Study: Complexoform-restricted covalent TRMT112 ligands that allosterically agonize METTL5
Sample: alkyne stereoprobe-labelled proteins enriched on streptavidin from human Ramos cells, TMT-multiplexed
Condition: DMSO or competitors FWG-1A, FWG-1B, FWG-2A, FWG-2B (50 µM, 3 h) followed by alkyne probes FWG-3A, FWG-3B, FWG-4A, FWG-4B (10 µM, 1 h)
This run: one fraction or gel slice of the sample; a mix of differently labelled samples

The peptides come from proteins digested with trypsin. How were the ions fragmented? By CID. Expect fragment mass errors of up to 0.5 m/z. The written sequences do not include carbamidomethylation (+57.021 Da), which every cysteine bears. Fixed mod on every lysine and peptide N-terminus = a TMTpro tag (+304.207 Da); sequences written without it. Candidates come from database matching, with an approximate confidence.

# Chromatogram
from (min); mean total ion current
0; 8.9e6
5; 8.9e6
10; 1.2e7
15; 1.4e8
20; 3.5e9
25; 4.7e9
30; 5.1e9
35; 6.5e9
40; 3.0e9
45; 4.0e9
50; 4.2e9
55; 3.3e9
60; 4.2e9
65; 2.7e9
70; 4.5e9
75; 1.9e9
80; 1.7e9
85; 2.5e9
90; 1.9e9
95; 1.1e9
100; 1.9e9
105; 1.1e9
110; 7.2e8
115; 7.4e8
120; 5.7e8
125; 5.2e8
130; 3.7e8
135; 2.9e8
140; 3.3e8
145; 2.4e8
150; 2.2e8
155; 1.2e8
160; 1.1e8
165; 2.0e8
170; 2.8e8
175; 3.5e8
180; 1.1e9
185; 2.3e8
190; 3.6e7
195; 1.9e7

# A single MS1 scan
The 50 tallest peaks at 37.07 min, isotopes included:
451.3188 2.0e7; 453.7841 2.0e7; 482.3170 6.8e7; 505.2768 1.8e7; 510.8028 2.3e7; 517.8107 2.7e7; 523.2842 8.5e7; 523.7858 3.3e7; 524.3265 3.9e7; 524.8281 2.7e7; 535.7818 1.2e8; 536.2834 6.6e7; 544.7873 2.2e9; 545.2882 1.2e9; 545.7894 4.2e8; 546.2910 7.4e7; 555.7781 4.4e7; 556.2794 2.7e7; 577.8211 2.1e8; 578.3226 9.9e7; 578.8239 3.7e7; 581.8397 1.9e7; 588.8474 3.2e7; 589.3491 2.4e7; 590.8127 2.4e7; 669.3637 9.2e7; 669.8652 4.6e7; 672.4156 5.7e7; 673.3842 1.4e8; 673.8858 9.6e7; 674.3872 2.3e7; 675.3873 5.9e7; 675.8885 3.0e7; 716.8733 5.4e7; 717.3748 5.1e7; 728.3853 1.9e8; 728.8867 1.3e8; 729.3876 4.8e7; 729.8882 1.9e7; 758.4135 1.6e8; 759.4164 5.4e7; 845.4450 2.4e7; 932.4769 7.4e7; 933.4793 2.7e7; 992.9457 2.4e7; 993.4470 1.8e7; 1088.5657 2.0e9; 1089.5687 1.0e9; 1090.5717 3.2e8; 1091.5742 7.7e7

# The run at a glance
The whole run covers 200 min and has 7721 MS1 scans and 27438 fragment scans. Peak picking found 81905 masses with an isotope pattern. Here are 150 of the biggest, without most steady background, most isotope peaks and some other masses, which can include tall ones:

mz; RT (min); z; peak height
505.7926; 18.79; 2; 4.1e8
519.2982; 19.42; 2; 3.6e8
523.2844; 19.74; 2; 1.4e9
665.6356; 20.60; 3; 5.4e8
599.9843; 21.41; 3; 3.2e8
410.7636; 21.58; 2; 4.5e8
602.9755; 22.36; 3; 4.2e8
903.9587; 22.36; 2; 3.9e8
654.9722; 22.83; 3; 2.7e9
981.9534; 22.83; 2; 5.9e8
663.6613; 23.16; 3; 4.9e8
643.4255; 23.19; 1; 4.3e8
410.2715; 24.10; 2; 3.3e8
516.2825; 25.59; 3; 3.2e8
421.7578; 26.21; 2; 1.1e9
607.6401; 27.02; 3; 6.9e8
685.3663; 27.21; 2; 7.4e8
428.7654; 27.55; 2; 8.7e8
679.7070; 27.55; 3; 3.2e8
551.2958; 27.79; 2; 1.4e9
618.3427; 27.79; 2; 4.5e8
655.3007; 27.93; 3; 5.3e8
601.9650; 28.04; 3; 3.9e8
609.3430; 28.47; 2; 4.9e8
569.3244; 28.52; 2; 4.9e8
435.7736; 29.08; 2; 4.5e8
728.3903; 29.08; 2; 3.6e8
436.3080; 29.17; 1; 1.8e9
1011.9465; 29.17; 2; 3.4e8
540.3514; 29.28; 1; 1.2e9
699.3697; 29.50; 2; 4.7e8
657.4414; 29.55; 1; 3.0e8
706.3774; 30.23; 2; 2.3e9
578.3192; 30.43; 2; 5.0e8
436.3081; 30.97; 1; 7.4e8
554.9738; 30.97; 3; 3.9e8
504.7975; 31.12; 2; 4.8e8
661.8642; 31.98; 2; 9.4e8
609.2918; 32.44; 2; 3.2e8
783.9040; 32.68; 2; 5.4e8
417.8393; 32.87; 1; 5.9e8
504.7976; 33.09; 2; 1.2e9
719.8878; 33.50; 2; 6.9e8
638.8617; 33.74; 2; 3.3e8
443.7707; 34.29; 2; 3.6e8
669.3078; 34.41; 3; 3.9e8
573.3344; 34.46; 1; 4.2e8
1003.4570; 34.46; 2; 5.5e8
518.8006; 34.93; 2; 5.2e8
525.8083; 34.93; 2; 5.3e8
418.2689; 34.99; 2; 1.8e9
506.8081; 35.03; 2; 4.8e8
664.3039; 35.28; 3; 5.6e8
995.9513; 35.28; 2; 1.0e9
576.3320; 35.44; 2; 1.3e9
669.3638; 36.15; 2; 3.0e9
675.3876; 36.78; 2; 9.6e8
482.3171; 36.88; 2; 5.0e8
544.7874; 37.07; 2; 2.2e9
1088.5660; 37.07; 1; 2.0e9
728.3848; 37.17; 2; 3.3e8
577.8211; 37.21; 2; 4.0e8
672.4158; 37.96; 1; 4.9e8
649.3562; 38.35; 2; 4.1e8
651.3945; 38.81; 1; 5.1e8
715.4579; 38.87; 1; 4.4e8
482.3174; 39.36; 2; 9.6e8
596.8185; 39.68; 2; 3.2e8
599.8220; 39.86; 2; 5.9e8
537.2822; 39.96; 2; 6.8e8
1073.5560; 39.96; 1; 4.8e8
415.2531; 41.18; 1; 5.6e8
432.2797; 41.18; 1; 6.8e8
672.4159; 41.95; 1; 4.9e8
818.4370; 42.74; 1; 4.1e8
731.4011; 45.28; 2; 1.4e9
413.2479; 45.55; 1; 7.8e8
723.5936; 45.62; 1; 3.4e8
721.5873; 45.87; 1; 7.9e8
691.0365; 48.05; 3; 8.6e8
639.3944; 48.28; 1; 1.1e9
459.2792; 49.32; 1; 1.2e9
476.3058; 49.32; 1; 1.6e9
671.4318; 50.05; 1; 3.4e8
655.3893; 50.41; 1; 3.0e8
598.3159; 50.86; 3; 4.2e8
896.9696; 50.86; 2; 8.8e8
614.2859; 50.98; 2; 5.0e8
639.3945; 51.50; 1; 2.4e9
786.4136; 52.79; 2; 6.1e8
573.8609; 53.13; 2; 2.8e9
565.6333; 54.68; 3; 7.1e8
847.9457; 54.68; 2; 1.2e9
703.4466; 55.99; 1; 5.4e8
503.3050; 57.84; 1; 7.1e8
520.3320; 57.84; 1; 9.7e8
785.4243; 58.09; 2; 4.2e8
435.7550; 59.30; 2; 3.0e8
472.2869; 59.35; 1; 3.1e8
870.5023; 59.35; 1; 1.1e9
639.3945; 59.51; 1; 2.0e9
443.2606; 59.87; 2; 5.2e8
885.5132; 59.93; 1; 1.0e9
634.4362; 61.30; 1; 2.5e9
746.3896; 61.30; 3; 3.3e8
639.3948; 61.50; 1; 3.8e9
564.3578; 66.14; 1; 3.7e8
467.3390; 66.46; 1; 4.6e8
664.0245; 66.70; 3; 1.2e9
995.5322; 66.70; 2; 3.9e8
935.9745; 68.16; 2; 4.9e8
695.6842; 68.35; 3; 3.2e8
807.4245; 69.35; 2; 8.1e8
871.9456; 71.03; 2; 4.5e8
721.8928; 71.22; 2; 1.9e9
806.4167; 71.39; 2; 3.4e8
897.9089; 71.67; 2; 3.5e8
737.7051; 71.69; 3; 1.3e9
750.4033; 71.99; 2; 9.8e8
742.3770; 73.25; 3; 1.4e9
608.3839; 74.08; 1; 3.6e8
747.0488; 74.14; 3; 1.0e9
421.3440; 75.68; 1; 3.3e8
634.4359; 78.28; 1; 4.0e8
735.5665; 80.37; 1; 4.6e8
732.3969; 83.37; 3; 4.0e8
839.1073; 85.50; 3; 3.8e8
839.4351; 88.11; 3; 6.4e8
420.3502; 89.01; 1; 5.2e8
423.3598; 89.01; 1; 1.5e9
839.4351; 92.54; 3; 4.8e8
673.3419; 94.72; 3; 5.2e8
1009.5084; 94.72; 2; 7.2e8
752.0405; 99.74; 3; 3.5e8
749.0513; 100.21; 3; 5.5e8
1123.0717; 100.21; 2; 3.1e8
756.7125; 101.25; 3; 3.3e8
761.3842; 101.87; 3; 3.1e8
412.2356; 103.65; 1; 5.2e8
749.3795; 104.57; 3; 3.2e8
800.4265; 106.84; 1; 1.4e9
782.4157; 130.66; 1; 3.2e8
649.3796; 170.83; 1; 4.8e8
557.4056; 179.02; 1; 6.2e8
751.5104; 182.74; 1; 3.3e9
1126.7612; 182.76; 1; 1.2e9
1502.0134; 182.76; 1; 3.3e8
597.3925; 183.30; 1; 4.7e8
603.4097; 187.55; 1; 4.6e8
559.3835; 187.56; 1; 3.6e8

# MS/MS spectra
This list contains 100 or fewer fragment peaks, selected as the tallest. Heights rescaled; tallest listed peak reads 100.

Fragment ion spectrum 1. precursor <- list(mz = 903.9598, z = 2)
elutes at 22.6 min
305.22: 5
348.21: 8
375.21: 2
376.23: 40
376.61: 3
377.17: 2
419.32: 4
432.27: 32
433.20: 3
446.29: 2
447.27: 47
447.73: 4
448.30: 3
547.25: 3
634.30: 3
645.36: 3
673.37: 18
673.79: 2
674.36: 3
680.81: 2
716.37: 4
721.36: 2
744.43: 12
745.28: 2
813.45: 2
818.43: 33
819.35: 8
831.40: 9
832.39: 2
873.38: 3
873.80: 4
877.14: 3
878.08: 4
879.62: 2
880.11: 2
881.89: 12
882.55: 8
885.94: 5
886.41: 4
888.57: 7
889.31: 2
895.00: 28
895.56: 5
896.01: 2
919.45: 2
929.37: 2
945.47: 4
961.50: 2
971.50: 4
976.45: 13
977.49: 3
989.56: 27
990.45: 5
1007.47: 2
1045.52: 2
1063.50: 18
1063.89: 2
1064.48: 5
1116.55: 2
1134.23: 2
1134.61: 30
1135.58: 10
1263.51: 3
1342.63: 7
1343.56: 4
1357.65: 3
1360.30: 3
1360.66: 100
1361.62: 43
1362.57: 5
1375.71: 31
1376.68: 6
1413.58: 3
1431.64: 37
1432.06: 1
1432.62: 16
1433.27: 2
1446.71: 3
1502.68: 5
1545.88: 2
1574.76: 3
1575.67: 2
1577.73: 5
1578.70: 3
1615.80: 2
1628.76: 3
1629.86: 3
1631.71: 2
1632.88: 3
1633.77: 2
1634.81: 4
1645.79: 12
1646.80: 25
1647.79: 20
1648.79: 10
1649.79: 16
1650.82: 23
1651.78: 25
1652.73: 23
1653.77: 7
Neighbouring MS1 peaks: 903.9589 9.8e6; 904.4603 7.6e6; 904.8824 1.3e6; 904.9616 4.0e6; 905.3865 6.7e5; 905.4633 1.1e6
Ranking:
#1 AAPEASGTPSSDAVSR	0.99
Fragment ions: 348.21 -> a1, 376.23 -> b1, 419.32 -> a2, 432.27 -> y4, 433.20 -> y4 isotope, 447.27 -> b2, 547.25 -> y5, 634.30 -> y6, 645.36 -> a4, 673.37 -> b4, 680.81 -> y14^2+, 721.36 -> y7, 744.43 -> b5, 745.28 -> b5 isotope, 813.45 -> b6-H2O, 818.43 -> y8, 819.35 -> y8 isotope, 831.40 -> b6, 832.39 -> b6 isotope, 888.57 -> b7, 895.00 -> prec-H2O^2+, 919.45 -> y9, 961.50 -> a8, 971.50 -> b8-H2O, 976.45 -> y10, 977.49 -> y10 isotope, 989.56 -> b8, 990.45 -> b8 isotope, 1045.52 -> y11-H2O, 1063.50 -> y11, 1116.55 -> y12-H2O, 1134.61 -> y12, 1135.58 -> y12 isotope, 1263.51 -> y13, 1342.63 -> y14-H2O, 1357.65 -> b12-H2O, 1360.66 -> y14, 1361.62 -> y14 isotope, 1375.71 -> b12, 1376.68 -> b12 isotope, 1413.58 -> y15-H2O, 1431.64 -> y15, 1446.71 -> b13, 1545.88 -> b14, 1632.88 -> b15, 1633.77 -> b15 isotope

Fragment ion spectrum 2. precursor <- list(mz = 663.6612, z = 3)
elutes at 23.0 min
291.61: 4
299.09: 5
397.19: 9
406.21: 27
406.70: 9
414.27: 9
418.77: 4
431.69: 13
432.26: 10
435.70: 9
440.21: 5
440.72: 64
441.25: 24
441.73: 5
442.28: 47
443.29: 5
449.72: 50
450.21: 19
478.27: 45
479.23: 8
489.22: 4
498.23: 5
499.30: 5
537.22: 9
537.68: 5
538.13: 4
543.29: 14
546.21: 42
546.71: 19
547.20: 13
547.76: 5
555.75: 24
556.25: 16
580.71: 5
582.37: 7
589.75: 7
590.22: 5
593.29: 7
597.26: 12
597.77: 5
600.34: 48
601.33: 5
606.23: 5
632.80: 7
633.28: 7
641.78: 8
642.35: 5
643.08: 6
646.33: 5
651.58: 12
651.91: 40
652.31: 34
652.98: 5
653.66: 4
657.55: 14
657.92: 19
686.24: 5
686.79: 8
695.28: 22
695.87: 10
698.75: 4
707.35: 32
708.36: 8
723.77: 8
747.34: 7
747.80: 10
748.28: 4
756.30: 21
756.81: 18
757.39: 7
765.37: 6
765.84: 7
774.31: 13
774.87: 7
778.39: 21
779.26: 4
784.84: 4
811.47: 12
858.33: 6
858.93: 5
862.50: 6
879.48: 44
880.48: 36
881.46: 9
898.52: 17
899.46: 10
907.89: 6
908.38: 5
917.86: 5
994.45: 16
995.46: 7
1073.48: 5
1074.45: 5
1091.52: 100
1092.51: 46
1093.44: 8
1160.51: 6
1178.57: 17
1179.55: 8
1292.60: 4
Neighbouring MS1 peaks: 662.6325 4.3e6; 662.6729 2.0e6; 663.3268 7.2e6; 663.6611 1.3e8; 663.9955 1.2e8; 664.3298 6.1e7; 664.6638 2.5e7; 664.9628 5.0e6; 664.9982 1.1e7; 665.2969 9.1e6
Ranking:
#1 HTGPNSPDTANDGFVR	0.99
Fragment ions: 406.21 -> b5^2+, 414.27 -> a1, 440.72 -> y8^2+, 442.28 -> b1, 443.29 -> b1 isotope, 449.72 -> b6^2+, 478.27 -> y4, 479.23 -> y4 isotope, 537.22 -> y10-H2O^2+, 543.29 -> b2, 546.21 -> y10^2+, 555.75 -> b8^2+, 582.37 -> b3-H2O, 589.75 -> y11^2+, 593.29 -> y5, 597.26 -> b9-H2O^2+, 600.34 -> b3, 601.33 -> b3 isotope, 641.78 -> b10^2+, 657.92 -> prec-H2O^3+, 695.28 -> y13^2+, 707.35 -> y6, 708.36 -> y6 isotope, 723.77 -> y14^2+, 756.30 -> b12^2+, 774.31 -> y15^2+, 778.39 -> y7, 779.26 -> y7 isotope, 784.84 -> b13^2+, 811.47 -> b5, 879.48 -> y8, 898.52 -> b6, 899.46 -> b6 isotope, 907.89 -> b15^2+, 994.45 -> y9, 1073.48 -> y10-H2O, 1091.52 -> y10, 1092.51 -> y10 isotope, 1160.51 -> y11-H2O, 1178.57 -> y11, 1179.55 -> y11 isotope, 1292.60 -> y12

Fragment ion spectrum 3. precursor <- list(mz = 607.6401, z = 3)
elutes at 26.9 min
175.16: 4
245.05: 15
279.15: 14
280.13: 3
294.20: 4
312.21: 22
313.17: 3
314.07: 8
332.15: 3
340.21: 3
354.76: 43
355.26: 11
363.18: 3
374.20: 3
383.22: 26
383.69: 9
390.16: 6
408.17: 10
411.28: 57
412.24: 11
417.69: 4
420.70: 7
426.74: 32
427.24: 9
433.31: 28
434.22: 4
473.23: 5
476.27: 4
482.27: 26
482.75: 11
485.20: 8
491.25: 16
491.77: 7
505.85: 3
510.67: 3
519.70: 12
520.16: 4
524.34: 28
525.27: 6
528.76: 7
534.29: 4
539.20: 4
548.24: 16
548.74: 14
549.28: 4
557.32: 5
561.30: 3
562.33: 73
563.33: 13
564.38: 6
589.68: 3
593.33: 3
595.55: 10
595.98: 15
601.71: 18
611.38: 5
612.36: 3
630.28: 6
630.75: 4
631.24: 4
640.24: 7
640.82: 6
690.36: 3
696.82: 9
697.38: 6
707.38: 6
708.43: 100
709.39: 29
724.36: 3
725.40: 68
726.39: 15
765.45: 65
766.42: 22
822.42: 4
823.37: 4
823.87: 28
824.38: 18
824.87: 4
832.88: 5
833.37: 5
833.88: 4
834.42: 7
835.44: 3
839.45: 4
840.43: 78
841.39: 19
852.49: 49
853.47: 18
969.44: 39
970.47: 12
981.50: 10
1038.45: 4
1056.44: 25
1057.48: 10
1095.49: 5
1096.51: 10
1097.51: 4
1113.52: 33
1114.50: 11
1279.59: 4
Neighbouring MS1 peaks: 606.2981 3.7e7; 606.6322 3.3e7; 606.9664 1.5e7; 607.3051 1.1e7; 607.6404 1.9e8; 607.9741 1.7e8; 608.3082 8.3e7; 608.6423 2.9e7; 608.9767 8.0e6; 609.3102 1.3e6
Ranking:
#1 QEYDESGPSIVHR	0.99
Fragment ions: 175.16 -> y1, 294.20 -> y2-H2O, 312.21 -> y2, 354.76 -> y6^2+, 383.22 -> y7^2+, 411.28 -> y3, 412.24 -> y3 isotope, 426.74 -> y8^2+, 433.31 -> b1, 434.22 -> b1 isotope, 482.27 -> y9-H2O^2+, 491.25 -> y9^2+, 524.34 -> y4, 525.27 -> y4 isotope, 528.76 -> b6^2+, 534.29 -> a2, 557.32 -> b7^2+, 562.33 -> b2, 563.33 -> b2 isotope, 593.33 -> y5-H2O, 601.71 -> prec-H2O^3+, 611.38 -> y5, 630.28 -> y11^2+, 696.82 -> b10-H2O^2+, 707.38 -> b3-H2O, 708.43 -> y6, 709.39 -> y6 isotope, 725.40 -> b3, 726.39 -> b3 isotope, 765.45 -> y7, 766.42 -> y7 isotope, 822.42 -> b4-H2O, 823.37 -> b4-NH3, 823.87 -> b12^2+, 840.43 -> b4, 841.39 -> b4 isotope, 852.49 -> y8, 853.47 -> y8 isotope, 969.44 -> b5, 970.47 -> b5 isotope, 981.50 -> y9, 1038.45 -> b6-H2O, 1056.44 -> b6, 1057.48 -> b6 isotope, 1095.49 -> b7-H2O, 1096.51 -> y10, 1097.51 -> y10 isotope, 1113.52 -> b7, 1114.50 -> b7 isotope, 1279.59 -> b9-H2O

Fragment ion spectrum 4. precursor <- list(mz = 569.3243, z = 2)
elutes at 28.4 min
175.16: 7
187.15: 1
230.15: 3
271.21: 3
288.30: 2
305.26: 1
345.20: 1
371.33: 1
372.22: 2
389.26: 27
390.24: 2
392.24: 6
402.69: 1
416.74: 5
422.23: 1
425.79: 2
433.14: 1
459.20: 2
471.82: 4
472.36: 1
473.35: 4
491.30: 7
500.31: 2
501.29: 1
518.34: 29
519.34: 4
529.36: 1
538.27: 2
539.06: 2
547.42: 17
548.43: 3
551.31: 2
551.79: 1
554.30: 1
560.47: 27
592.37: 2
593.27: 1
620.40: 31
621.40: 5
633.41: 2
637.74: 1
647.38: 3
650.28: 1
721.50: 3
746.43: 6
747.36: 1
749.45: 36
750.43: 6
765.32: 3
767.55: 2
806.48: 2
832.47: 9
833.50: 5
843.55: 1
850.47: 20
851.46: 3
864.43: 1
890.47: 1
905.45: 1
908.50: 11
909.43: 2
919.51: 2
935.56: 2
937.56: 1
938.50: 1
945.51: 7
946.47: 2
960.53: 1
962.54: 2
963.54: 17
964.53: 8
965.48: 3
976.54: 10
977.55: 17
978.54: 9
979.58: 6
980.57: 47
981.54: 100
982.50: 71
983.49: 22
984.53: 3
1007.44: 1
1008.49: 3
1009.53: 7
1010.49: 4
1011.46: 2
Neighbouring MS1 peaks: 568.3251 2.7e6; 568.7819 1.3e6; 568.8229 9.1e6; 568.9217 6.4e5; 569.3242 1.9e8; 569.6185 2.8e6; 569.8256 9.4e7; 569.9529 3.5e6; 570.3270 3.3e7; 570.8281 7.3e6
Ranking:
#1 SVEETLR	0.85
#2 SVEETIR	0.10
Fragment ions (top candidate): 175.16 -> y1, 271.21 -> y2-NH3, 288.30 -> y2, 389.26 -> y3, 390.24 -> y3 isotope, 392.24 -> b1, 473.35 -> b2-H2O, 491.30 -> b2, 518.34 -> y4, 519.34 -> y4 isotope, 560.47 -> prec-H2O^2+, 592.37 -> a3, 620.40 -> b3, 621.40 -> b3 isotope, 647.38 -> y5, 746.43 -> y6, 747.36 -> y6 isotope, 749.45 -> b4, 750.43 -> b4 isotope, 832.47 -> b5-H2O, 833.50 -> b5-H2O isotope, 850.47 -> b5, 851.46 -> b5 isotope, 935.56 -> a6, 945.51 -> b6-H2O, 946.47 -> b6-H2O isotope, 963.54 -> b6, 964.53 -> b6 isotope

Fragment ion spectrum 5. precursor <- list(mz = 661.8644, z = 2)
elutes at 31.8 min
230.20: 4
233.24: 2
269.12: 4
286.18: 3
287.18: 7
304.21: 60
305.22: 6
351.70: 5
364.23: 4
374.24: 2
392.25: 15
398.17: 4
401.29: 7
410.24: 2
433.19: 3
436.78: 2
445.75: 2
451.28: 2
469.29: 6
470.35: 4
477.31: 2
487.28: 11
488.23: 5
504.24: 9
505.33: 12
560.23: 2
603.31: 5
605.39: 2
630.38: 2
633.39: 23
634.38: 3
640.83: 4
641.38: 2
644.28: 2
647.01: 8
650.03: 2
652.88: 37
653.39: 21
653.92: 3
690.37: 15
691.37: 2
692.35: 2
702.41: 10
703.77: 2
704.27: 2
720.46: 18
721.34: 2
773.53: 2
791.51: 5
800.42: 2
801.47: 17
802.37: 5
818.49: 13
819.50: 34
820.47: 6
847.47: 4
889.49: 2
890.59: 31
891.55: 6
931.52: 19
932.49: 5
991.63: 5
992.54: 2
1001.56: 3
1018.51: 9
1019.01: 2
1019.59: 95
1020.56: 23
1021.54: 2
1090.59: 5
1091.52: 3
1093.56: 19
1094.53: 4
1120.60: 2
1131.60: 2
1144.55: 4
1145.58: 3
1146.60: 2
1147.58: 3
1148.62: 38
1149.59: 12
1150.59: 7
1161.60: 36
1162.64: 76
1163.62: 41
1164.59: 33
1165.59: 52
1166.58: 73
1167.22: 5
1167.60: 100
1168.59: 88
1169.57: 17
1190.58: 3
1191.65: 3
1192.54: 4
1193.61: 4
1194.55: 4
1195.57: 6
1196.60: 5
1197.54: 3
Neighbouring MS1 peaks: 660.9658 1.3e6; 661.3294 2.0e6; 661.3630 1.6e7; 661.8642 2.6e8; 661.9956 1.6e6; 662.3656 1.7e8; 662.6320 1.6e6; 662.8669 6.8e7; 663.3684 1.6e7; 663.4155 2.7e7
Ranking:
#1 SLQSVAEER	0.99
Fragment ions: 286.18 -> y2-H2O, 287.18 -> y2-NH3, 304.21 -> y2, 364.23 -> a1, 392.25 -> b1, 433.19 -> y3, 487.28 -> y4-NH3 or b2-H2O, 504.24 -> y4, 505.33 -> b2, 603.31 -> y5, 605.39 -> a3, 633.39 -> b3, 634.38 -> b3 isotope, 652.88 -> prec-H2O^2+, 690.37 -> y6, 691.37 -> y6 isotope, 702.41 -> b4-H2O, 720.46 -> b4, 721.34 -> b4 isotope, 791.51 -> a5, 800.42 -> y7-H2O, 801.47 -> b5-H2O, 802.37 -> b5-H2O isotope, 818.49 -> y7, 819.50 -> b5, 820.47 -> b5 isotope, 890.59 -> b6, 891.55 -> b6 isotope, 931.52 -> y8, 932.49 -> y8 isotope, 991.63 -> a7, 1001.56 -> b7-H2O, 1019.59 -> b7, 1020.56 -> b7 isotope, 1120.60 -> a8, 1131.60 -> b8-NH3, 1148.62 -> b8, 1149.59 -> b8 isotope

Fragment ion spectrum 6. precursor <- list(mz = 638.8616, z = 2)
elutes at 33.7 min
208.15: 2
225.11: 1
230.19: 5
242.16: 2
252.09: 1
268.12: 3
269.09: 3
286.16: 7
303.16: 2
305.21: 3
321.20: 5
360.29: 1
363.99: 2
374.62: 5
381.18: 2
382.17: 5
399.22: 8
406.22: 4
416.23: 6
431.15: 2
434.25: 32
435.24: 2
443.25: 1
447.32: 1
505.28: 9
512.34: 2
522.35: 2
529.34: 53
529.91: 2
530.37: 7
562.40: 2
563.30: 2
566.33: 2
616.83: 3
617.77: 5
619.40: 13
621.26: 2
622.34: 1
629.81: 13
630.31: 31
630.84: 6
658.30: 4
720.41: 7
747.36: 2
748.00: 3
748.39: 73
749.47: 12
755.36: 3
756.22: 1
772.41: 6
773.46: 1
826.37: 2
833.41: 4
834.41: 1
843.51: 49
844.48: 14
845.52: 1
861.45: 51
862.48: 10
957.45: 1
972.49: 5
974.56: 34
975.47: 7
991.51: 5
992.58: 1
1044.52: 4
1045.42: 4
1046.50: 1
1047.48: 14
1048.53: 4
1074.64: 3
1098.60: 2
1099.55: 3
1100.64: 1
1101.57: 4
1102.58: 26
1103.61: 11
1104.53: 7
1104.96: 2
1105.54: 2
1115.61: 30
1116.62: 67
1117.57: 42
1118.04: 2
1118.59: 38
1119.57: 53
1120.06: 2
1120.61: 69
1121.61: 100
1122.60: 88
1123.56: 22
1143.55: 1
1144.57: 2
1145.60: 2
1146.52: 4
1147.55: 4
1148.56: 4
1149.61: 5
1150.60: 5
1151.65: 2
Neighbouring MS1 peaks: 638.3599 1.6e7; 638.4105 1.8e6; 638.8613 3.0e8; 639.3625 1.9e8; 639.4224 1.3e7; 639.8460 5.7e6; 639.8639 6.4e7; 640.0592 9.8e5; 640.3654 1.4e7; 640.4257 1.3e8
Ranking:
#1 EANEILQR	0.99
Fragment ions: 286.16 -> y2-NH3, 303.16 -> y2, 399.22 -> y3-NH3, 406.22 -> a1, 416.23 -> y3, 434.25 -> b1, 435.24 -> b1 isotope, 505.28 -> b2, 512.34 -> y4-NH3, 529.34 -> y4, 619.40 -> b3, 630.31 -> prec-H2O^2+, 658.30 -> y5, 720.41 -> a4, 748.39 -> b4, 749.47 -> b4 isotope, 755.36 -> y6-NH3, 756.22 -> y6-NH3 isotope, 772.41 -> y6, 773.46 -> y6 isotope, 843.51 -> y7, 861.45 -> b5, 862.48 -> b5 isotope, 974.56 -> b6, 975.47 -> b6 isotope, 1074.64 -> a7, 1102.58 -> b7, 1103.61 -> b7 isotope

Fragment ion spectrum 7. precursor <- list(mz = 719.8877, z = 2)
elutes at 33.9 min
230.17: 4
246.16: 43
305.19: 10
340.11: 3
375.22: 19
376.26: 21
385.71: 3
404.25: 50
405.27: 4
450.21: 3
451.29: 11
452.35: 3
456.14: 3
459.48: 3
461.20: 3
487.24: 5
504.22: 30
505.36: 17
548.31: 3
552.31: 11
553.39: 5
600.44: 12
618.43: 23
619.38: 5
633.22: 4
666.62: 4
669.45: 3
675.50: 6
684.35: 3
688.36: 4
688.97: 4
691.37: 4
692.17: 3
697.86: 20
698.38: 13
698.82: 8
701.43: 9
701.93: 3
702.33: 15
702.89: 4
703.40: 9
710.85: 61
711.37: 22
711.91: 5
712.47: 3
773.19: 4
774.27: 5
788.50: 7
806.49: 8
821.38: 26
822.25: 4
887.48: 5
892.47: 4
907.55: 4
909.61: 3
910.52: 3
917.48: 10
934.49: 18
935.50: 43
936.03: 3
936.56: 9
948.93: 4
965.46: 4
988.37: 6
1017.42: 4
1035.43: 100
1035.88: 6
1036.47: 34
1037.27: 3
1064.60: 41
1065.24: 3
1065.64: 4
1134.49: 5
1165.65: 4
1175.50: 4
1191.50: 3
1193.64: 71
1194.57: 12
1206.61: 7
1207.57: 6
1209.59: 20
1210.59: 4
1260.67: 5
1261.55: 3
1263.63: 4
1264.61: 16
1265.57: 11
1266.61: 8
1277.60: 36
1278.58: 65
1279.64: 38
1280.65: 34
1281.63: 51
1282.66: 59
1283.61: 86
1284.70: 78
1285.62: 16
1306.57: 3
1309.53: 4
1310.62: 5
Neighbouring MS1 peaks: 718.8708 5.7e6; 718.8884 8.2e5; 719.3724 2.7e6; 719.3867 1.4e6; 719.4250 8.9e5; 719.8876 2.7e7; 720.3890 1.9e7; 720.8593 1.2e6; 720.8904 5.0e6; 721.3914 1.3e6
Ranking:
#1 VTLTSEEEAR	0.99
Fragment ions: 246.16 -> y2, 375.22 -> y3, 376.26 -> a1, 404.25 -> b1, 405.27 -> b1 isotope, 504.22 -> y4, 505.36 -> b2, 600.44 -> b3-H2O, 618.43 -> b3, 619.38 -> b3 isotope, 633.22 -> y5, 701.43 -> b4-H2O, 702.33 -> y6-H2O, 710.85 -> prec-H2O^2+, 788.50 -> b5-H2O, 806.49 -> b5, 821.38 -> y7, 822.25 -> y7 isotope, 907.55 -> a6, 917.48 -> y8-NH3 or b6-H2O, 934.49 -> y8, 935.50 -> b6, 1017.42 -> y9-H2O, 1035.43 -> y9, 1064.60 -> b7, 1165.65 -> a8, 1193.64 -> b8, 1194.57 -> b8 isotope, 1264.61 -> b9, 1265.57 -> b9 isotope

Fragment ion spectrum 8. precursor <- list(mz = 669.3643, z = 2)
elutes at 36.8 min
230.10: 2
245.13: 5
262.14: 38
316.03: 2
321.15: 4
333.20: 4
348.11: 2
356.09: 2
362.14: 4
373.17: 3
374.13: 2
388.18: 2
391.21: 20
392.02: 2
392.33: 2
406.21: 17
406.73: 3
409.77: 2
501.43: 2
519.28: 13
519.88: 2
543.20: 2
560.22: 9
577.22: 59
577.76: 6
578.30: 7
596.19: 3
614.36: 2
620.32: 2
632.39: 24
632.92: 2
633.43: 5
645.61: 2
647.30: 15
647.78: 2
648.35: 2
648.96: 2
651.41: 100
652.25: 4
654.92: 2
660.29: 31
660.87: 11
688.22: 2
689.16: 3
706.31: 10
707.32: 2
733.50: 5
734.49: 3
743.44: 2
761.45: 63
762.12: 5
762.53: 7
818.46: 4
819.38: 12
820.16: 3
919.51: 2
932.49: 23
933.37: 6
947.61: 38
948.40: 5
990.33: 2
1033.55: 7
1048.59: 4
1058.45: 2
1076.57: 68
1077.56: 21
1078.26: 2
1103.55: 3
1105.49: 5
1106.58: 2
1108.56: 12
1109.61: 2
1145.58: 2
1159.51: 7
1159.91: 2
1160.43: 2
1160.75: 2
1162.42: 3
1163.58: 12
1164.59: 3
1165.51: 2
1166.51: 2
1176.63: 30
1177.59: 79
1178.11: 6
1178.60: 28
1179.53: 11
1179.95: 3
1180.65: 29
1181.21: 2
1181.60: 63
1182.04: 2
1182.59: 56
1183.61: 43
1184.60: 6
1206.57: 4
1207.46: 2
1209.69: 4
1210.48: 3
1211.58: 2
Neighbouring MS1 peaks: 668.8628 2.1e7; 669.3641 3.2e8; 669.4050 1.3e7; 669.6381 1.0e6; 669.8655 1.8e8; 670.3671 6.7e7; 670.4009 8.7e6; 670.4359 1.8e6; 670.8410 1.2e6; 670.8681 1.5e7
Ranking:
#1 TLLEGEESR	0.99
Fragment ions: 245.13 -> y2-NH3, 262.14 -> y2, 373.17 -> y3-H2O, 391.21 -> y3, 392.02 -> y3 isotope, 406.21 -> b1, 519.28 -> b2, 560.22 -> y5-NH3, 577.22 -> y5, 632.39 -> b3, 660.29 -> prec-H2O^2+, 689.16 -> y6-NH3, 706.31 -> y6, 707.32 -> y6 isotope, 733.50 -> a4, 761.45 -> b4, 818.46 -> b5, 819.38 -> y7, 919.51 -> a6, 932.49 -> y8, 933.37 -> y8 isotope, 947.61 -> b6, 1048.59 -> a7, 1076.57 -> b7, 1077.56 -> b7 isotope, 1163.58 -> b8, 1164.59 -> b8 isotope

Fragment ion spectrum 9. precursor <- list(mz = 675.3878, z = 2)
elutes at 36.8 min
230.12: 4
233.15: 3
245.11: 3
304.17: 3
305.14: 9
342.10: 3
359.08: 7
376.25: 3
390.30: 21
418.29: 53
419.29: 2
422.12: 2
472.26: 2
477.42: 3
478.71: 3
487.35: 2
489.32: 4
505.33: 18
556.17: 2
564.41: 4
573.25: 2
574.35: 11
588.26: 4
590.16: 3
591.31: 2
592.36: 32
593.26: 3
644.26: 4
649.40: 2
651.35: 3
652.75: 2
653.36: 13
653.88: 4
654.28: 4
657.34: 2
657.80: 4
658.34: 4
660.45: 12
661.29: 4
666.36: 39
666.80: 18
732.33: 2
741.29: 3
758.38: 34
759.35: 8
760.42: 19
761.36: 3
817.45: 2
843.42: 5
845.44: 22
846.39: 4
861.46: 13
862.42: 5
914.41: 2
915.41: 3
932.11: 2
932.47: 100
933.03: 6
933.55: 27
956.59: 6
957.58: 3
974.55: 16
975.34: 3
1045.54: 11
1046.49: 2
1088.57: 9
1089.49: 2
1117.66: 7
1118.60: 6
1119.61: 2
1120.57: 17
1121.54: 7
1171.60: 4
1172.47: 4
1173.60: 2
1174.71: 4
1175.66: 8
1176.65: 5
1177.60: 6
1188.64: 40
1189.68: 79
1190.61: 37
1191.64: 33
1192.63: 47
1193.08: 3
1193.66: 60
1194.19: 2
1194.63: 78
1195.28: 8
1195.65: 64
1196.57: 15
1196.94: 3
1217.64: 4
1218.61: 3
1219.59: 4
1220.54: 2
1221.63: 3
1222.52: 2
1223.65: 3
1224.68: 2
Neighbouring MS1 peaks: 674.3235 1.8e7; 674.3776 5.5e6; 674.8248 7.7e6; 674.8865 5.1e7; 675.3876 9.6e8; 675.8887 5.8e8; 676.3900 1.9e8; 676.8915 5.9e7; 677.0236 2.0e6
Ranking:
#1 LSSPATLNSR	0.99
Fragment ions: 245.11 -> y2-NH3, 376.25 -> y3, 390.30 -> a1, 418.29 -> b1, 419.29 -> b1 isotope, 472.26 -> y4-NH3, 477.42 -> a2, 487.35 -> b2-H2O, 489.32 -> y4, 505.33 -> b2, 564.41 -> a3, 573.25 -> y5-NH3, 574.35 -> b3-H2O, 592.36 -> b3, 593.26 -> b3 isotope, 666.36 -> prec-H2O^2+, 758.38 -> y7, 759.35 -> y7 isotope, 760.42 -> b5, 761.36 -> b5 isotope, 843.42 -> b6-H2O, 845.44 -> y8, 846.39 -> y8 isotope, 861.46 -> b6, 862.42 -> b6 isotope, 914.41 -> y9-H2O, 915.41 -> y9-NH3, 932.47 -> y9, 956.59 -> b7-H2O, 957.58 -> b7-H2O isotope, 974.55 -> b7, 1088.57 -> b8, 1089.49 -> b8 isotope, 1175.66 -> b9, 1176.65 -> b9 isotope

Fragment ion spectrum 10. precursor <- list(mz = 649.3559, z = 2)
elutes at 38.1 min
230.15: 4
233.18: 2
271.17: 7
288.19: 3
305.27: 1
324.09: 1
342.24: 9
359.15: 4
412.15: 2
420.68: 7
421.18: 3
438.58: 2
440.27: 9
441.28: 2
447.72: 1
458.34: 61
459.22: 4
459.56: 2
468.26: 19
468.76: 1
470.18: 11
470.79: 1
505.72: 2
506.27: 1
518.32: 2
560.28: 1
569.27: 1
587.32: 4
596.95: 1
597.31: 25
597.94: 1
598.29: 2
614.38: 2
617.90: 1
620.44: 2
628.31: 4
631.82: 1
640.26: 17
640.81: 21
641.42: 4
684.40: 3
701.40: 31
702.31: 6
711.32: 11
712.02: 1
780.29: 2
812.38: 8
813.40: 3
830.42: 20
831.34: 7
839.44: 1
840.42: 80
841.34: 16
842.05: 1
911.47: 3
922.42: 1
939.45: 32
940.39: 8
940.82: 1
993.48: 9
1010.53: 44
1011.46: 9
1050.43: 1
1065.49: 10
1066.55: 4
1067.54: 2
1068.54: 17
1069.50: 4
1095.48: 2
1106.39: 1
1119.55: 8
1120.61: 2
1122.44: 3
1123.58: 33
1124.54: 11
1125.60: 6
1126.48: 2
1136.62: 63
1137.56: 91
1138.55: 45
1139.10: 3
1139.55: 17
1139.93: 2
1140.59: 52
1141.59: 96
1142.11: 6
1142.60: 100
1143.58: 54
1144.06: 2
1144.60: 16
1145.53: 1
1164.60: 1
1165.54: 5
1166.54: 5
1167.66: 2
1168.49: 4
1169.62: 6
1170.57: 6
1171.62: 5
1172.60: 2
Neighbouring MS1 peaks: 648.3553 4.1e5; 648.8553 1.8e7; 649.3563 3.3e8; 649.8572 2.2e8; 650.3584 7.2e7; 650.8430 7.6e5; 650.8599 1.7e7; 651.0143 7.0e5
Ranking:
#1 YENEVALR	0.99
Fragment ions: 271.17 -> y2-NH3, 288.19 -> y2, 342.24 -> y3-NH3, 359.15 -> y3, 440.27 -> a1, 458.34 -> y4, 459.22 -> y4 isotope, 468.26 -> b1, 587.32 -> y5, 597.31 -> b2, 640.26 -> prec-H2O^2+, 684.40 -> y6-NH3, 701.40 -> y6, 702.31 -> y6 isotope, 711.32 -> b3, 812.38 -> y7-H2O or a4, 830.42 -> y7, 831.34 -> y7 isotope, 840.42 -> b4, 841.34 -> b4 isotope, 911.47 -> a5, 939.45 -> b5, 940.39 -> b5 isotope, 993.48 -> b6-NH3, 1010.53 -> b6, 1011.46 -> b6 isotope, 1123.58 -> b7, 1124.54 -> b7 isotope

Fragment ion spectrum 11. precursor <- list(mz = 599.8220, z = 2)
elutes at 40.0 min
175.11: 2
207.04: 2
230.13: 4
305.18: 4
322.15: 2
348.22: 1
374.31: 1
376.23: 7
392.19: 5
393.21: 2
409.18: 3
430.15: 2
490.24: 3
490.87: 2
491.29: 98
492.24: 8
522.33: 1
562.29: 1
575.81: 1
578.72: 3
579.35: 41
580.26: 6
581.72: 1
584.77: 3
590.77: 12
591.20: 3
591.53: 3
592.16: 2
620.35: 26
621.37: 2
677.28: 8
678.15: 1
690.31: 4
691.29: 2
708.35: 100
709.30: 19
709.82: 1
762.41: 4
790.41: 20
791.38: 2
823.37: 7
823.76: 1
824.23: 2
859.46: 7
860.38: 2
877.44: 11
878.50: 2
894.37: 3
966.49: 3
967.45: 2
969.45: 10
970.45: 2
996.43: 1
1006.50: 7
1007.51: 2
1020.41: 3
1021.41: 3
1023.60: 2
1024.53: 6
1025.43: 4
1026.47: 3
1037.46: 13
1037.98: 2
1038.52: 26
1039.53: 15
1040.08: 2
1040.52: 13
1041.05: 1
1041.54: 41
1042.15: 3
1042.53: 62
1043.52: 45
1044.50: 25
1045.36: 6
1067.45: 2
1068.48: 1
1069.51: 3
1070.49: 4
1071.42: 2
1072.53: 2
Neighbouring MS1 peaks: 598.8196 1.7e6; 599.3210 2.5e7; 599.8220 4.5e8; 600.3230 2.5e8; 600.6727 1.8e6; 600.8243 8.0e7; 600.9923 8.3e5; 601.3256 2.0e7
Ranking:
#1 ADEGISFR	0.99
Fragment ions: 175.11 -> y1, 305.18 -> y2-NH3, 322.15 -> y2, 376.23 -> b1, 392.19 -> y3-NH3, 409.18 -> y3, 491.29 -> b2, 492.24 -> b2 isotope, 579.35 -> y5, 580.26 -> y5 isotope, 590.77 -> prec-H2O^2+, 620.35 -> b3, 621.37 -> b3 isotope, 677.28 -> b4, 678.15 -> b4 isotope, 690.31 -> y6-H2O, 708.35 -> y6, 709.30 -> y6 isotope, 762.41 -> a5, 790.41 -> b5, 791.38 -> b5 isotope, 823.37 -> y7, 859.46 -> b6-H2O, 860.38 -> b6-H2O isotope, 877.44 -> b6, 878.50 -> b6 isotope, 1006.50 -> b7-H2O, 1007.51 -> b7-H2O isotope, 1024.53 -> b7, 1025.43 -> b7 isotope

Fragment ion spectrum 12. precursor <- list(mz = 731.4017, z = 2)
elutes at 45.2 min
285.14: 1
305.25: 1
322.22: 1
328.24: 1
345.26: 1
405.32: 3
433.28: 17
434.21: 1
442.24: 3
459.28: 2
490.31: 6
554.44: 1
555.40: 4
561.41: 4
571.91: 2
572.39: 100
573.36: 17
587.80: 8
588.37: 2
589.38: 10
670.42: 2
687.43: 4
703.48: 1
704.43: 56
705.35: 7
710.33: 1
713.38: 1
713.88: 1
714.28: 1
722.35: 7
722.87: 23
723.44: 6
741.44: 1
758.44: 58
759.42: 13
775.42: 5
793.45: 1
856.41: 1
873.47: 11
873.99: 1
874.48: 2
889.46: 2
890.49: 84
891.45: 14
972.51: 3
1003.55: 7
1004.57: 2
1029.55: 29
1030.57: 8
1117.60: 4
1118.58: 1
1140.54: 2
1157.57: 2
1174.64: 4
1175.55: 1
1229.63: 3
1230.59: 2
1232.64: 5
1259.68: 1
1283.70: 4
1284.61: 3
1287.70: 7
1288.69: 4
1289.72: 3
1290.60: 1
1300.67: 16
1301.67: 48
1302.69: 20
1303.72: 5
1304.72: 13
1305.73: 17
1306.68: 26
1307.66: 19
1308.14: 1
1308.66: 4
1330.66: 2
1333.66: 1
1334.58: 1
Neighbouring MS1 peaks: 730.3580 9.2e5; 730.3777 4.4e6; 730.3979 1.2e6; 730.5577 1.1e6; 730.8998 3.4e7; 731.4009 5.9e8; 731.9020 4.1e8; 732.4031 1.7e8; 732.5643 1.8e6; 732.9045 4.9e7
Ranking:
#1 QGVDADINGLR	0.99
Fragment ions: 345.26 -> y3, 405.32 -> a1, 433.28 -> b1, 434.21 -> b1 isotope, 442.24 -> y4-NH3, 459.28 -> y4, 490.31 -> b2, 555.40 -> y5-NH3, 561.41 -> a3, 572.39 -> y5, 573.36 -> y5 isotope, 589.38 -> b3, 704.43 -> b4, 705.35 -> b4 isotope, 722.35 -> prec-H2O^2+, 758.44 -> y7, 759.42 -> y7 isotope, 775.42 -> b5, 873.47 -> y8, 890.49 -> b6, 891.45 -> b6 isotope, 972.51 -> y9, 1003.55 -> b7, 1004.57 -> b7 isotope, 1029.55 -> y10, 1030.57 -> y10 isotope, 1117.60 -> b8, 1118.58 -> b8 isotope, 1174.64 -> b9, 1175.55 -> b9 isotope, 1287.70 -> b10, 1288.69 -> b10 isotope

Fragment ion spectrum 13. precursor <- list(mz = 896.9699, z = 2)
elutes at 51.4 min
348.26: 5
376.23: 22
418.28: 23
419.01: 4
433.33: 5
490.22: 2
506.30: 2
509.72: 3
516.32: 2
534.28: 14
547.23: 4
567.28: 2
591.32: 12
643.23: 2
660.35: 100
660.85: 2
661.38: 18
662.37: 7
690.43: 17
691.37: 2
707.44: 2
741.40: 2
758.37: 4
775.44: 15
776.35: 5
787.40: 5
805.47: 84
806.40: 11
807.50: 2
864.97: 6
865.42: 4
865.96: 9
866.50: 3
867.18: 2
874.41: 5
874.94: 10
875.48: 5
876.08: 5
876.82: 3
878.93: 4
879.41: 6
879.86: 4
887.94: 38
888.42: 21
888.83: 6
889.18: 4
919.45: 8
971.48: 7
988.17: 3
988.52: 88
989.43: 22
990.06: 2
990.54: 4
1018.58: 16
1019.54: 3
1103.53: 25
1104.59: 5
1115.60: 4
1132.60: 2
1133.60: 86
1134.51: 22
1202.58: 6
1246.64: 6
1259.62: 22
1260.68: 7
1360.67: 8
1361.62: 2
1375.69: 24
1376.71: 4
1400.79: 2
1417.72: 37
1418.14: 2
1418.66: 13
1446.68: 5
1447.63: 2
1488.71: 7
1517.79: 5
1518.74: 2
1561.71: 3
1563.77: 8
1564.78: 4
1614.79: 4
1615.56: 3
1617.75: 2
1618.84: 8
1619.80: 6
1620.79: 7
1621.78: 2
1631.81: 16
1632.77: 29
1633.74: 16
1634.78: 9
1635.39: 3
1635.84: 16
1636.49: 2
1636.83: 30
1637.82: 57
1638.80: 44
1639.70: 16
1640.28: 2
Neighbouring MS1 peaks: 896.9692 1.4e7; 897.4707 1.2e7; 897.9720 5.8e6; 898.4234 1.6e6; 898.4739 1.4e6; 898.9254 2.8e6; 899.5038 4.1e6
Ranking:
#1 AGTGVDNVDLEAATR	0.99
Fragment ions: 348.26 -> a1, 376.23 -> b1, 418.28 -> y4, 433.33 -> b2, 506.30 -> a3, 516.32 -> b3-H2O, 534.28 -> b3, 547.23 -> y5, 591.32 -> b4, 660.35 -> y6, 690.43 -> b5, 691.37 -> b5 isotope, 758.37 -> y7-NH3, 775.44 -> y7, 776.35 -> y7 isotope, 787.40 -> b6-H2O, 805.47 -> b6, 806.40 -> b6 isotope, 874.41 -> y8, 887.94 -> prec-H2O^2+, 919.45 -> b7, 971.48 -> y9-NH3, 988.52 -> y9, 989.43 -> y9 isotope, 1018.58 -> b8, 1019.54 -> b8 isotope, 1103.53 -> y10, 1104.59 -> y10 isotope, 1115.60 -> b9-H2O, 1133.60 -> b9, 1134.51 -> b9 isotope, 1202.58 -> y11, 1246.64 -> b10, 1259.62 -> y12, 1260.68 -> y12 isotope, 1360.67 -> y13, 1361.62 -> y13 isotope, 1375.69 -> b11, 1376.71 -> b11 isotope, 1417.72 -> y14, 1446.68 -> b12, 1447.63 -> b12 isotope, 1517.79 -> b13, 1518.74 -> b13 isotope, 1618.84 -> b14, 1619.80 -> b14 isotope

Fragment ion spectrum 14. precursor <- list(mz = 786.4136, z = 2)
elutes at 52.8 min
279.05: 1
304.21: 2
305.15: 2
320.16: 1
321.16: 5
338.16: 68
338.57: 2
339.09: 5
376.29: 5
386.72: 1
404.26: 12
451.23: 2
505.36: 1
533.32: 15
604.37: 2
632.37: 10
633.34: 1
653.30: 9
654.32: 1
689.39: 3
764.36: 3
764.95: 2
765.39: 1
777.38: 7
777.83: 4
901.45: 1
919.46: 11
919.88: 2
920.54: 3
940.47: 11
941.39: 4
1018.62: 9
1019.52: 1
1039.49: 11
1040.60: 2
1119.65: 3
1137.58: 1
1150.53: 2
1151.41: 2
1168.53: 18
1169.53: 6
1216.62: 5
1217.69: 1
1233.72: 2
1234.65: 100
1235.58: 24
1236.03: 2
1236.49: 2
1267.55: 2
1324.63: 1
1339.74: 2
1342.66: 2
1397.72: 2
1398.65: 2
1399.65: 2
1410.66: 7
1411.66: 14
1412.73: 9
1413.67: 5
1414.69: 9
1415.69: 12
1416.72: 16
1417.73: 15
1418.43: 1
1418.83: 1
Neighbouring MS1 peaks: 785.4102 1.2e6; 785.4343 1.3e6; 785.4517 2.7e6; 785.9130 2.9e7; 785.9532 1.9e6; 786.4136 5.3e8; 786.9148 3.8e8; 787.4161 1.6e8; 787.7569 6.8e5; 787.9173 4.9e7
Ranking:
#1 VEVGTEVTDYR	0.99
Fragment ions: 321.16 -> y2-NH3, 338.16 -> y2, 376.29 -> a1, 404.26 -> b1, 533.32 -> b2, 632.37 -> b3, 633.34 -> b3 isotope, 653.30 -> y5, 654.32 -> y5 isotope, 689.39 -> b4, 764.36 -> y6-H2O, 777.38 -> prec-H2O^2+, 919.46 -> b6, 940.47 -> y8, 941.39 -> y8 isotope, 1018.62 -> b7, 1019.52 -> b7 isotope, 1039.49 -> y9, 1040.60 -> y9 isotope, 1119.65 -> b8, 1150.53 -> y10-H2O, 1168.53 -> y10, 1169.53 -> y10 isotope, 1216.62 -> b9-H2O, 1217.69 -> b9-H2O isotope, 1234.65 -> b9, 1235.58 -> b9 isotope, 1397.72 -> b10, 1398.65 -> b10 isotope

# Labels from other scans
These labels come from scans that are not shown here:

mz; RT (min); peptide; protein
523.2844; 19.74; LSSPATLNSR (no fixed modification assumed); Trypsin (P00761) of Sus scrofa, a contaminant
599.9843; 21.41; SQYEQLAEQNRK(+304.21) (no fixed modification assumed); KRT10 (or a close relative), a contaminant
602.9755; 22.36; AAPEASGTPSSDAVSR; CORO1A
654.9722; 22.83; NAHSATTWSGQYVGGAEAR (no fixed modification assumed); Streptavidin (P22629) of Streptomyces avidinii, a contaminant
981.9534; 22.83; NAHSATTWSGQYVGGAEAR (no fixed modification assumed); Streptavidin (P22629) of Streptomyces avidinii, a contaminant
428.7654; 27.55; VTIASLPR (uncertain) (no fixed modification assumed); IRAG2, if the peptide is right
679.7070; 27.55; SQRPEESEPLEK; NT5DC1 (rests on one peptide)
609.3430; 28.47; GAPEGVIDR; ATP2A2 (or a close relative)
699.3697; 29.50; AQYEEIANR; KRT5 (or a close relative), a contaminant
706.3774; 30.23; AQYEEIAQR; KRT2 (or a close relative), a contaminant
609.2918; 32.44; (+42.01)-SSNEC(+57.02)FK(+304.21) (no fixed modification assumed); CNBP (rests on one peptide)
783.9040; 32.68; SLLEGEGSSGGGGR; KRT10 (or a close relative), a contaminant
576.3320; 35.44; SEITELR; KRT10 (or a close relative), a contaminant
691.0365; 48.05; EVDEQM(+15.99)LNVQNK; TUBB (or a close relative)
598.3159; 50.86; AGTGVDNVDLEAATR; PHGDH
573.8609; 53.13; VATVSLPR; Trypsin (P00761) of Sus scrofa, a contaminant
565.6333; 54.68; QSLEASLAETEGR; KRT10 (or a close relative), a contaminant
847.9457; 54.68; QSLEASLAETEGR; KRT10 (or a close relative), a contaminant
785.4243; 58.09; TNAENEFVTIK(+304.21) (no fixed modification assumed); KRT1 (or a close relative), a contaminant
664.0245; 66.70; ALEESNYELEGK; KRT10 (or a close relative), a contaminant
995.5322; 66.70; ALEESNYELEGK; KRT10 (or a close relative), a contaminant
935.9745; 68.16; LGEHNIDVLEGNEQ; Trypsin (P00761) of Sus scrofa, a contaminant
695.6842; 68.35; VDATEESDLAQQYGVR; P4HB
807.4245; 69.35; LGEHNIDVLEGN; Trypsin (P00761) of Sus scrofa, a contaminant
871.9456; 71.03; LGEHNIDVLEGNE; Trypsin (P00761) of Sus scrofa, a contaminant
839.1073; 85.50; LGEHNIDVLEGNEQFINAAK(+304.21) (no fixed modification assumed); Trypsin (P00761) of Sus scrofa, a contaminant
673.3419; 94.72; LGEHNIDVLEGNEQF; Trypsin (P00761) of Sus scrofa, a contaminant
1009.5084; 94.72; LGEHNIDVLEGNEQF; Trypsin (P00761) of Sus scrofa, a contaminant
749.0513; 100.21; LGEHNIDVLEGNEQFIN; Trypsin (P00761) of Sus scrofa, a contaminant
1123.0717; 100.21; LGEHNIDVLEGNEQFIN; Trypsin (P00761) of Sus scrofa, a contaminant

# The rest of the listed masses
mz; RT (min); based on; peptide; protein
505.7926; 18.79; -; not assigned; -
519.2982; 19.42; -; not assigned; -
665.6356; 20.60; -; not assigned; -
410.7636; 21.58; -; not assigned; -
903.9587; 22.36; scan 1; AAPEASGTPSSDAVSR; CORO1A
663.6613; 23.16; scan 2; HTGPNSPDTANDGFVR; HNRNPH1 (or a close relative)
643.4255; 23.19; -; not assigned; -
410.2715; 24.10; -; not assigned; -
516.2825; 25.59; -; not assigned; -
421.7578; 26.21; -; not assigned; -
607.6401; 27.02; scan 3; QEYDESGPSIVHR; ACTG1 (or a close relative)
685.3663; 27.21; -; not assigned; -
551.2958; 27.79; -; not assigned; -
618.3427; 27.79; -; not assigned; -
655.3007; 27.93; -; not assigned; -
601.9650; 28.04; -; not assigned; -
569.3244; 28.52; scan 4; SVEETLR; PRDX3 (or a close relative)
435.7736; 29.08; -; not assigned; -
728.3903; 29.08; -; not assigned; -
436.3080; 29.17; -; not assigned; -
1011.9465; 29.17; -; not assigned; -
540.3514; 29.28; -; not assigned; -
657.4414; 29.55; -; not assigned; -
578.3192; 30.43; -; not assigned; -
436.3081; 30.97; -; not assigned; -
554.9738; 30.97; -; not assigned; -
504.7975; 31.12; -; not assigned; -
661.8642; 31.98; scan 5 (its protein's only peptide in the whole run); SLQSVAEER; RPL15 (rests on one peptide)
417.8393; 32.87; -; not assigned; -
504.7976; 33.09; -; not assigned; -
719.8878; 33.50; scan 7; VTLTSEEEAR; LDHA
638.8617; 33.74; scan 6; EANEILQR; IMPDH2 (or a close relative)
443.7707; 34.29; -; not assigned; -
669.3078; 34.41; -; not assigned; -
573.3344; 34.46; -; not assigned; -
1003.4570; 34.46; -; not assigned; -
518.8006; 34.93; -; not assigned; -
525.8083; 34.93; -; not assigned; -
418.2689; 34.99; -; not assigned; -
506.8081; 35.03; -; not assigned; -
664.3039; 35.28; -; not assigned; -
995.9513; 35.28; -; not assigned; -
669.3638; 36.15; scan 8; TLLEGEESR; KRT1 (or a close relative), a contaminant
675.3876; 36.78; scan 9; LSSPATLNSR; Trypsin (P00761) of Sus scrofa, a contaminant
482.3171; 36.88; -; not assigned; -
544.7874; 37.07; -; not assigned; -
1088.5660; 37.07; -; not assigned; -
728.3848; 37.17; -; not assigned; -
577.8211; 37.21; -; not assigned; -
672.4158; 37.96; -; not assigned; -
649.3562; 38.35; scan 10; YENEVALR; KRT10 (or a close relative), a contaminant
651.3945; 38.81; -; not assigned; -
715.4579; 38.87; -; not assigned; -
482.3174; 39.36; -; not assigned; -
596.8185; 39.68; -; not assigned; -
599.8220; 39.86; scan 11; ADEGISFR; PRDX1
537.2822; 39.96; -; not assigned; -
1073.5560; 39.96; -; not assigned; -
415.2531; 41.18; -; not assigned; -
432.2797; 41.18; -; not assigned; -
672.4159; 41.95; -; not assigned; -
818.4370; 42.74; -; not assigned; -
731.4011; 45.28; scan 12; QGVDADINGLR; KRT9 (or a close relative), a contaminant
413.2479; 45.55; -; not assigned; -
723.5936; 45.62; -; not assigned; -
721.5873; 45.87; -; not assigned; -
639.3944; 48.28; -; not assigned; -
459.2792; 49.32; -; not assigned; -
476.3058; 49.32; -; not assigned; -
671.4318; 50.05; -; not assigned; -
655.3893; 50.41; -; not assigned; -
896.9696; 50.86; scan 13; AGTGVDNVDLEAATR; PHGDH
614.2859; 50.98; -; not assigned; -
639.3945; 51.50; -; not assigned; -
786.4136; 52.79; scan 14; VEVGTEVTDYR; ACACA
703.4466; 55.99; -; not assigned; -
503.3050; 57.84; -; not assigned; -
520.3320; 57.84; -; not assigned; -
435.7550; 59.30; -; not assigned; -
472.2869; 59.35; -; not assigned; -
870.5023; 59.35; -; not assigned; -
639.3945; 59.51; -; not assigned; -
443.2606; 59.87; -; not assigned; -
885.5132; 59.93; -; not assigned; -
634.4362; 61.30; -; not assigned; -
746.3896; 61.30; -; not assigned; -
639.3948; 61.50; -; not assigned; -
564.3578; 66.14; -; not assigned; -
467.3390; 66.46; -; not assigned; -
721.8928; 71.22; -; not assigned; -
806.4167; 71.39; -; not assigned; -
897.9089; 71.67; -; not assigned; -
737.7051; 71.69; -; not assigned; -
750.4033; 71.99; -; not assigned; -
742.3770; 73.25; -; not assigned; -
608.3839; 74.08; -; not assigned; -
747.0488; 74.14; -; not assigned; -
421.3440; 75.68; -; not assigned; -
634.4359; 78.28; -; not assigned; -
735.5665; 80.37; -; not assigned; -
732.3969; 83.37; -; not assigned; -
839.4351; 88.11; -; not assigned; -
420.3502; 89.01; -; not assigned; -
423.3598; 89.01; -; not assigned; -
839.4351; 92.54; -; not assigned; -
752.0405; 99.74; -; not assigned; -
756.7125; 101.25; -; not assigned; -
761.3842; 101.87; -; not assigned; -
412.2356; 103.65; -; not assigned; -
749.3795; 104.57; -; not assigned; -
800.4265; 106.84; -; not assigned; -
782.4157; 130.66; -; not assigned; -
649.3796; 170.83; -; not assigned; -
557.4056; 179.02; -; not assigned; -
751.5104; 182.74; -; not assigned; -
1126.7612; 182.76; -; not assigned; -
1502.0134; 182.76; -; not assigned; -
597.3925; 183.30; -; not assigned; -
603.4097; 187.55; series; probably a PEG-type polymer or detergent, in a series 44.026 Da apart in neutral mass; -
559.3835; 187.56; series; probably a PEG-type polymer or detergent, in a series 44.026 Da apart in neutral mass; -

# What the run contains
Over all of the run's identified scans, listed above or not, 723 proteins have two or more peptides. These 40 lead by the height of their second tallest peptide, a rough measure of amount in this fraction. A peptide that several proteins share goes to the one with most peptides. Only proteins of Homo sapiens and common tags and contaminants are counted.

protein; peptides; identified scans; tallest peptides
Trypsin (P00761, Sus scrofa), a common contaminant; 15; 64; 2.8e9 1.4e9 8.1e8
Keratin, type I cytoskeletal 10 (KRT10, P13645), a common contaminant; 26; 64; 1.3e9 1.2e9 5.4e8
Actin, cytoplasmic 2 (ACTG1, P63261); 8; 57; 1.5e9 1.0e9 6.9e8
Tubulin beta chain (TUBB, P07437); 20; 97; 2.9e9 8.6e8 6.0e7
Keratin, type II cytoskeletal 1 (KRT1, P04264), a common contaminant; 23; 58; 3.0e9 4.2e8 2.9e8
Sarcoplasmic/endoplasmic reticulum calcium ATPase 2 (ATP2A2, P16615); 11; 25; 4.9e8 2.6e8 7.0e7
Peroxiredoxin-1 (PRDX1, Q06830); 4; 8; 5.9e8 2.6e8 1.7e6
Acetyl-CoA carboxylase 1 (ACACA, Q13085); 32; 63; 6.1e8 2.5e8 1.6e8
Thioredoxin domain-containing protein 5 (TXNDC5, Q8NBS9); 4; 7; 2.1e8 2.0e8 8.9e7
Tubulin alpha-1B chain (TUBA1B, P68363) (or a close relative); 12; 28; 2.1e8 1.8e8 4.3e6
Heterogeneous nuclear ribonucleoprotein F (HNRNPF, P52597); 11; 22; 5.4e8 1.8e8 7.6e7
Streptavidin (P22629, Streptomyces avidinii), a common contaminant; 7; 46; 5.9e8 1.5e8 1.1e8
Keratin, type II cytoskeletal 2 epidermal (KRT2, P35908), a common contaminant; 12; 33; 2.3e9 1.4e8 9.6e7
Keratin, type I cytoskeletal 16 (KRT16, P08779), a common contaminant; 9; 19; 3.1e8 1.1e8 4.2e7
Keratin, type I cytoskeletal 14 (KRT14, P02533), a common contaminant; 5; 10; 1.8e8 9.4e7 2.6e7
Poly(rC)-binding protein 1 (PCBP1, Q15365); 8; 43; 4.3e8 8.9e7 3.6e7
Heterogeneous nuclear ribonucleoprotein K (HNRNPK, P61978); 5; 9; 9.1e7 8.7e7 2.4e7
Ubiquitin carboxyl-terminal hydrolase 5 (USP5, P45974); 8; 13; 9.6e7 8.1e7 5.4e6
Keratin, type I cytoskeletal 9 (KRT9, P35527), a common contaminant; 19; 42; 1.4e9 7.6e7 4.3e7
Inositol 1,4,5-triphosphate receptor associated 2 (IRAG2, Q12912); 9; 15; 8.7e8 7.3e7 4.0e7
D-3-phosphoglycerate dehydrogenase (PHGDH, O43175); 9; 23; 8.8e8 6.9e7 7.3e6
Protein disulfide-isomerase (P4HB, P07237); 7; 12; 3.2e8 6.9e7 5.9e7
MOB-like protein phocein (MOB4, Q9Y3A3); 2; 7; 6.6e7 6.1e7
Catalase (CAT, P04040); 4; 5; 8.9e7 6.0e7 9.3e6
60 kDa heat shock protein, mitochondrial (HSPD1, P10809); 8; 17; 1.0e8 5.8e7 5.6e7
Non-selective voltage-gated ion channel VDAC2 (VDAC2, P45880); 12; 19; 2.7e8 5.1e7 2.5e7
Cofilin-1 (CFL1, P23528); 4; 6; 1.7e8 5.0e7 8.3e6
DNA replication licensing factor MCM6 (MCM6, Q14566); 10; 17; 4.9e7 4.7e7 1.2e7
Glutathione S-transferase omega-1 (GSTO1, P78417); 6; 15; 6.4e7 4.6e7 2.2e7
Aspartate--tRNA ligase, cytoplasmic (DARS1, P14868); 3; 3; 5.0e7 4.6e7 4.8e6
Histone H2B type 1-D (H2BC5, P58876) (or a close relative); 2; 2; 8.2e7 4.6e7
Antigen peptide transporter 2 (TAP2, Q03519); 3; 4; 1.5e8 4.4e7 8.0e6
Ezrin (EZR, P15311); 4; 4; 4.5e7 4.2e7 1.0e7
Heat shock protein HSP 90-beta (HSP90AB1, P08238); 8; 20; 1.2e8 3.9e7 3.4e7
Histone H4 (H4C1, P62805); 5; 9; 1.8e8 3.9e7 5.6e6
Pescadillo homolog (PES1, O00541); 5; 6; 4.2e7 3.9e7 4.1e6
Keratin, type I cytoskeletal 17 (KRT17, Q04695), a common contaminant; 2; 5; 4.1e7 3.9e7
Thioredoxin (TXN, P10599); 5; 7; 4.8e7 3.7e7 1.1e7
Far upstream element-binding protein 2 (KHSRP, Q92945); 6; 11; 5.1e7 3.6e7 1.9e7
Fatty acid-binding protein 5 (FABP5, Q01469); 5; 9; 7.4e7 3.6e7 6.8e6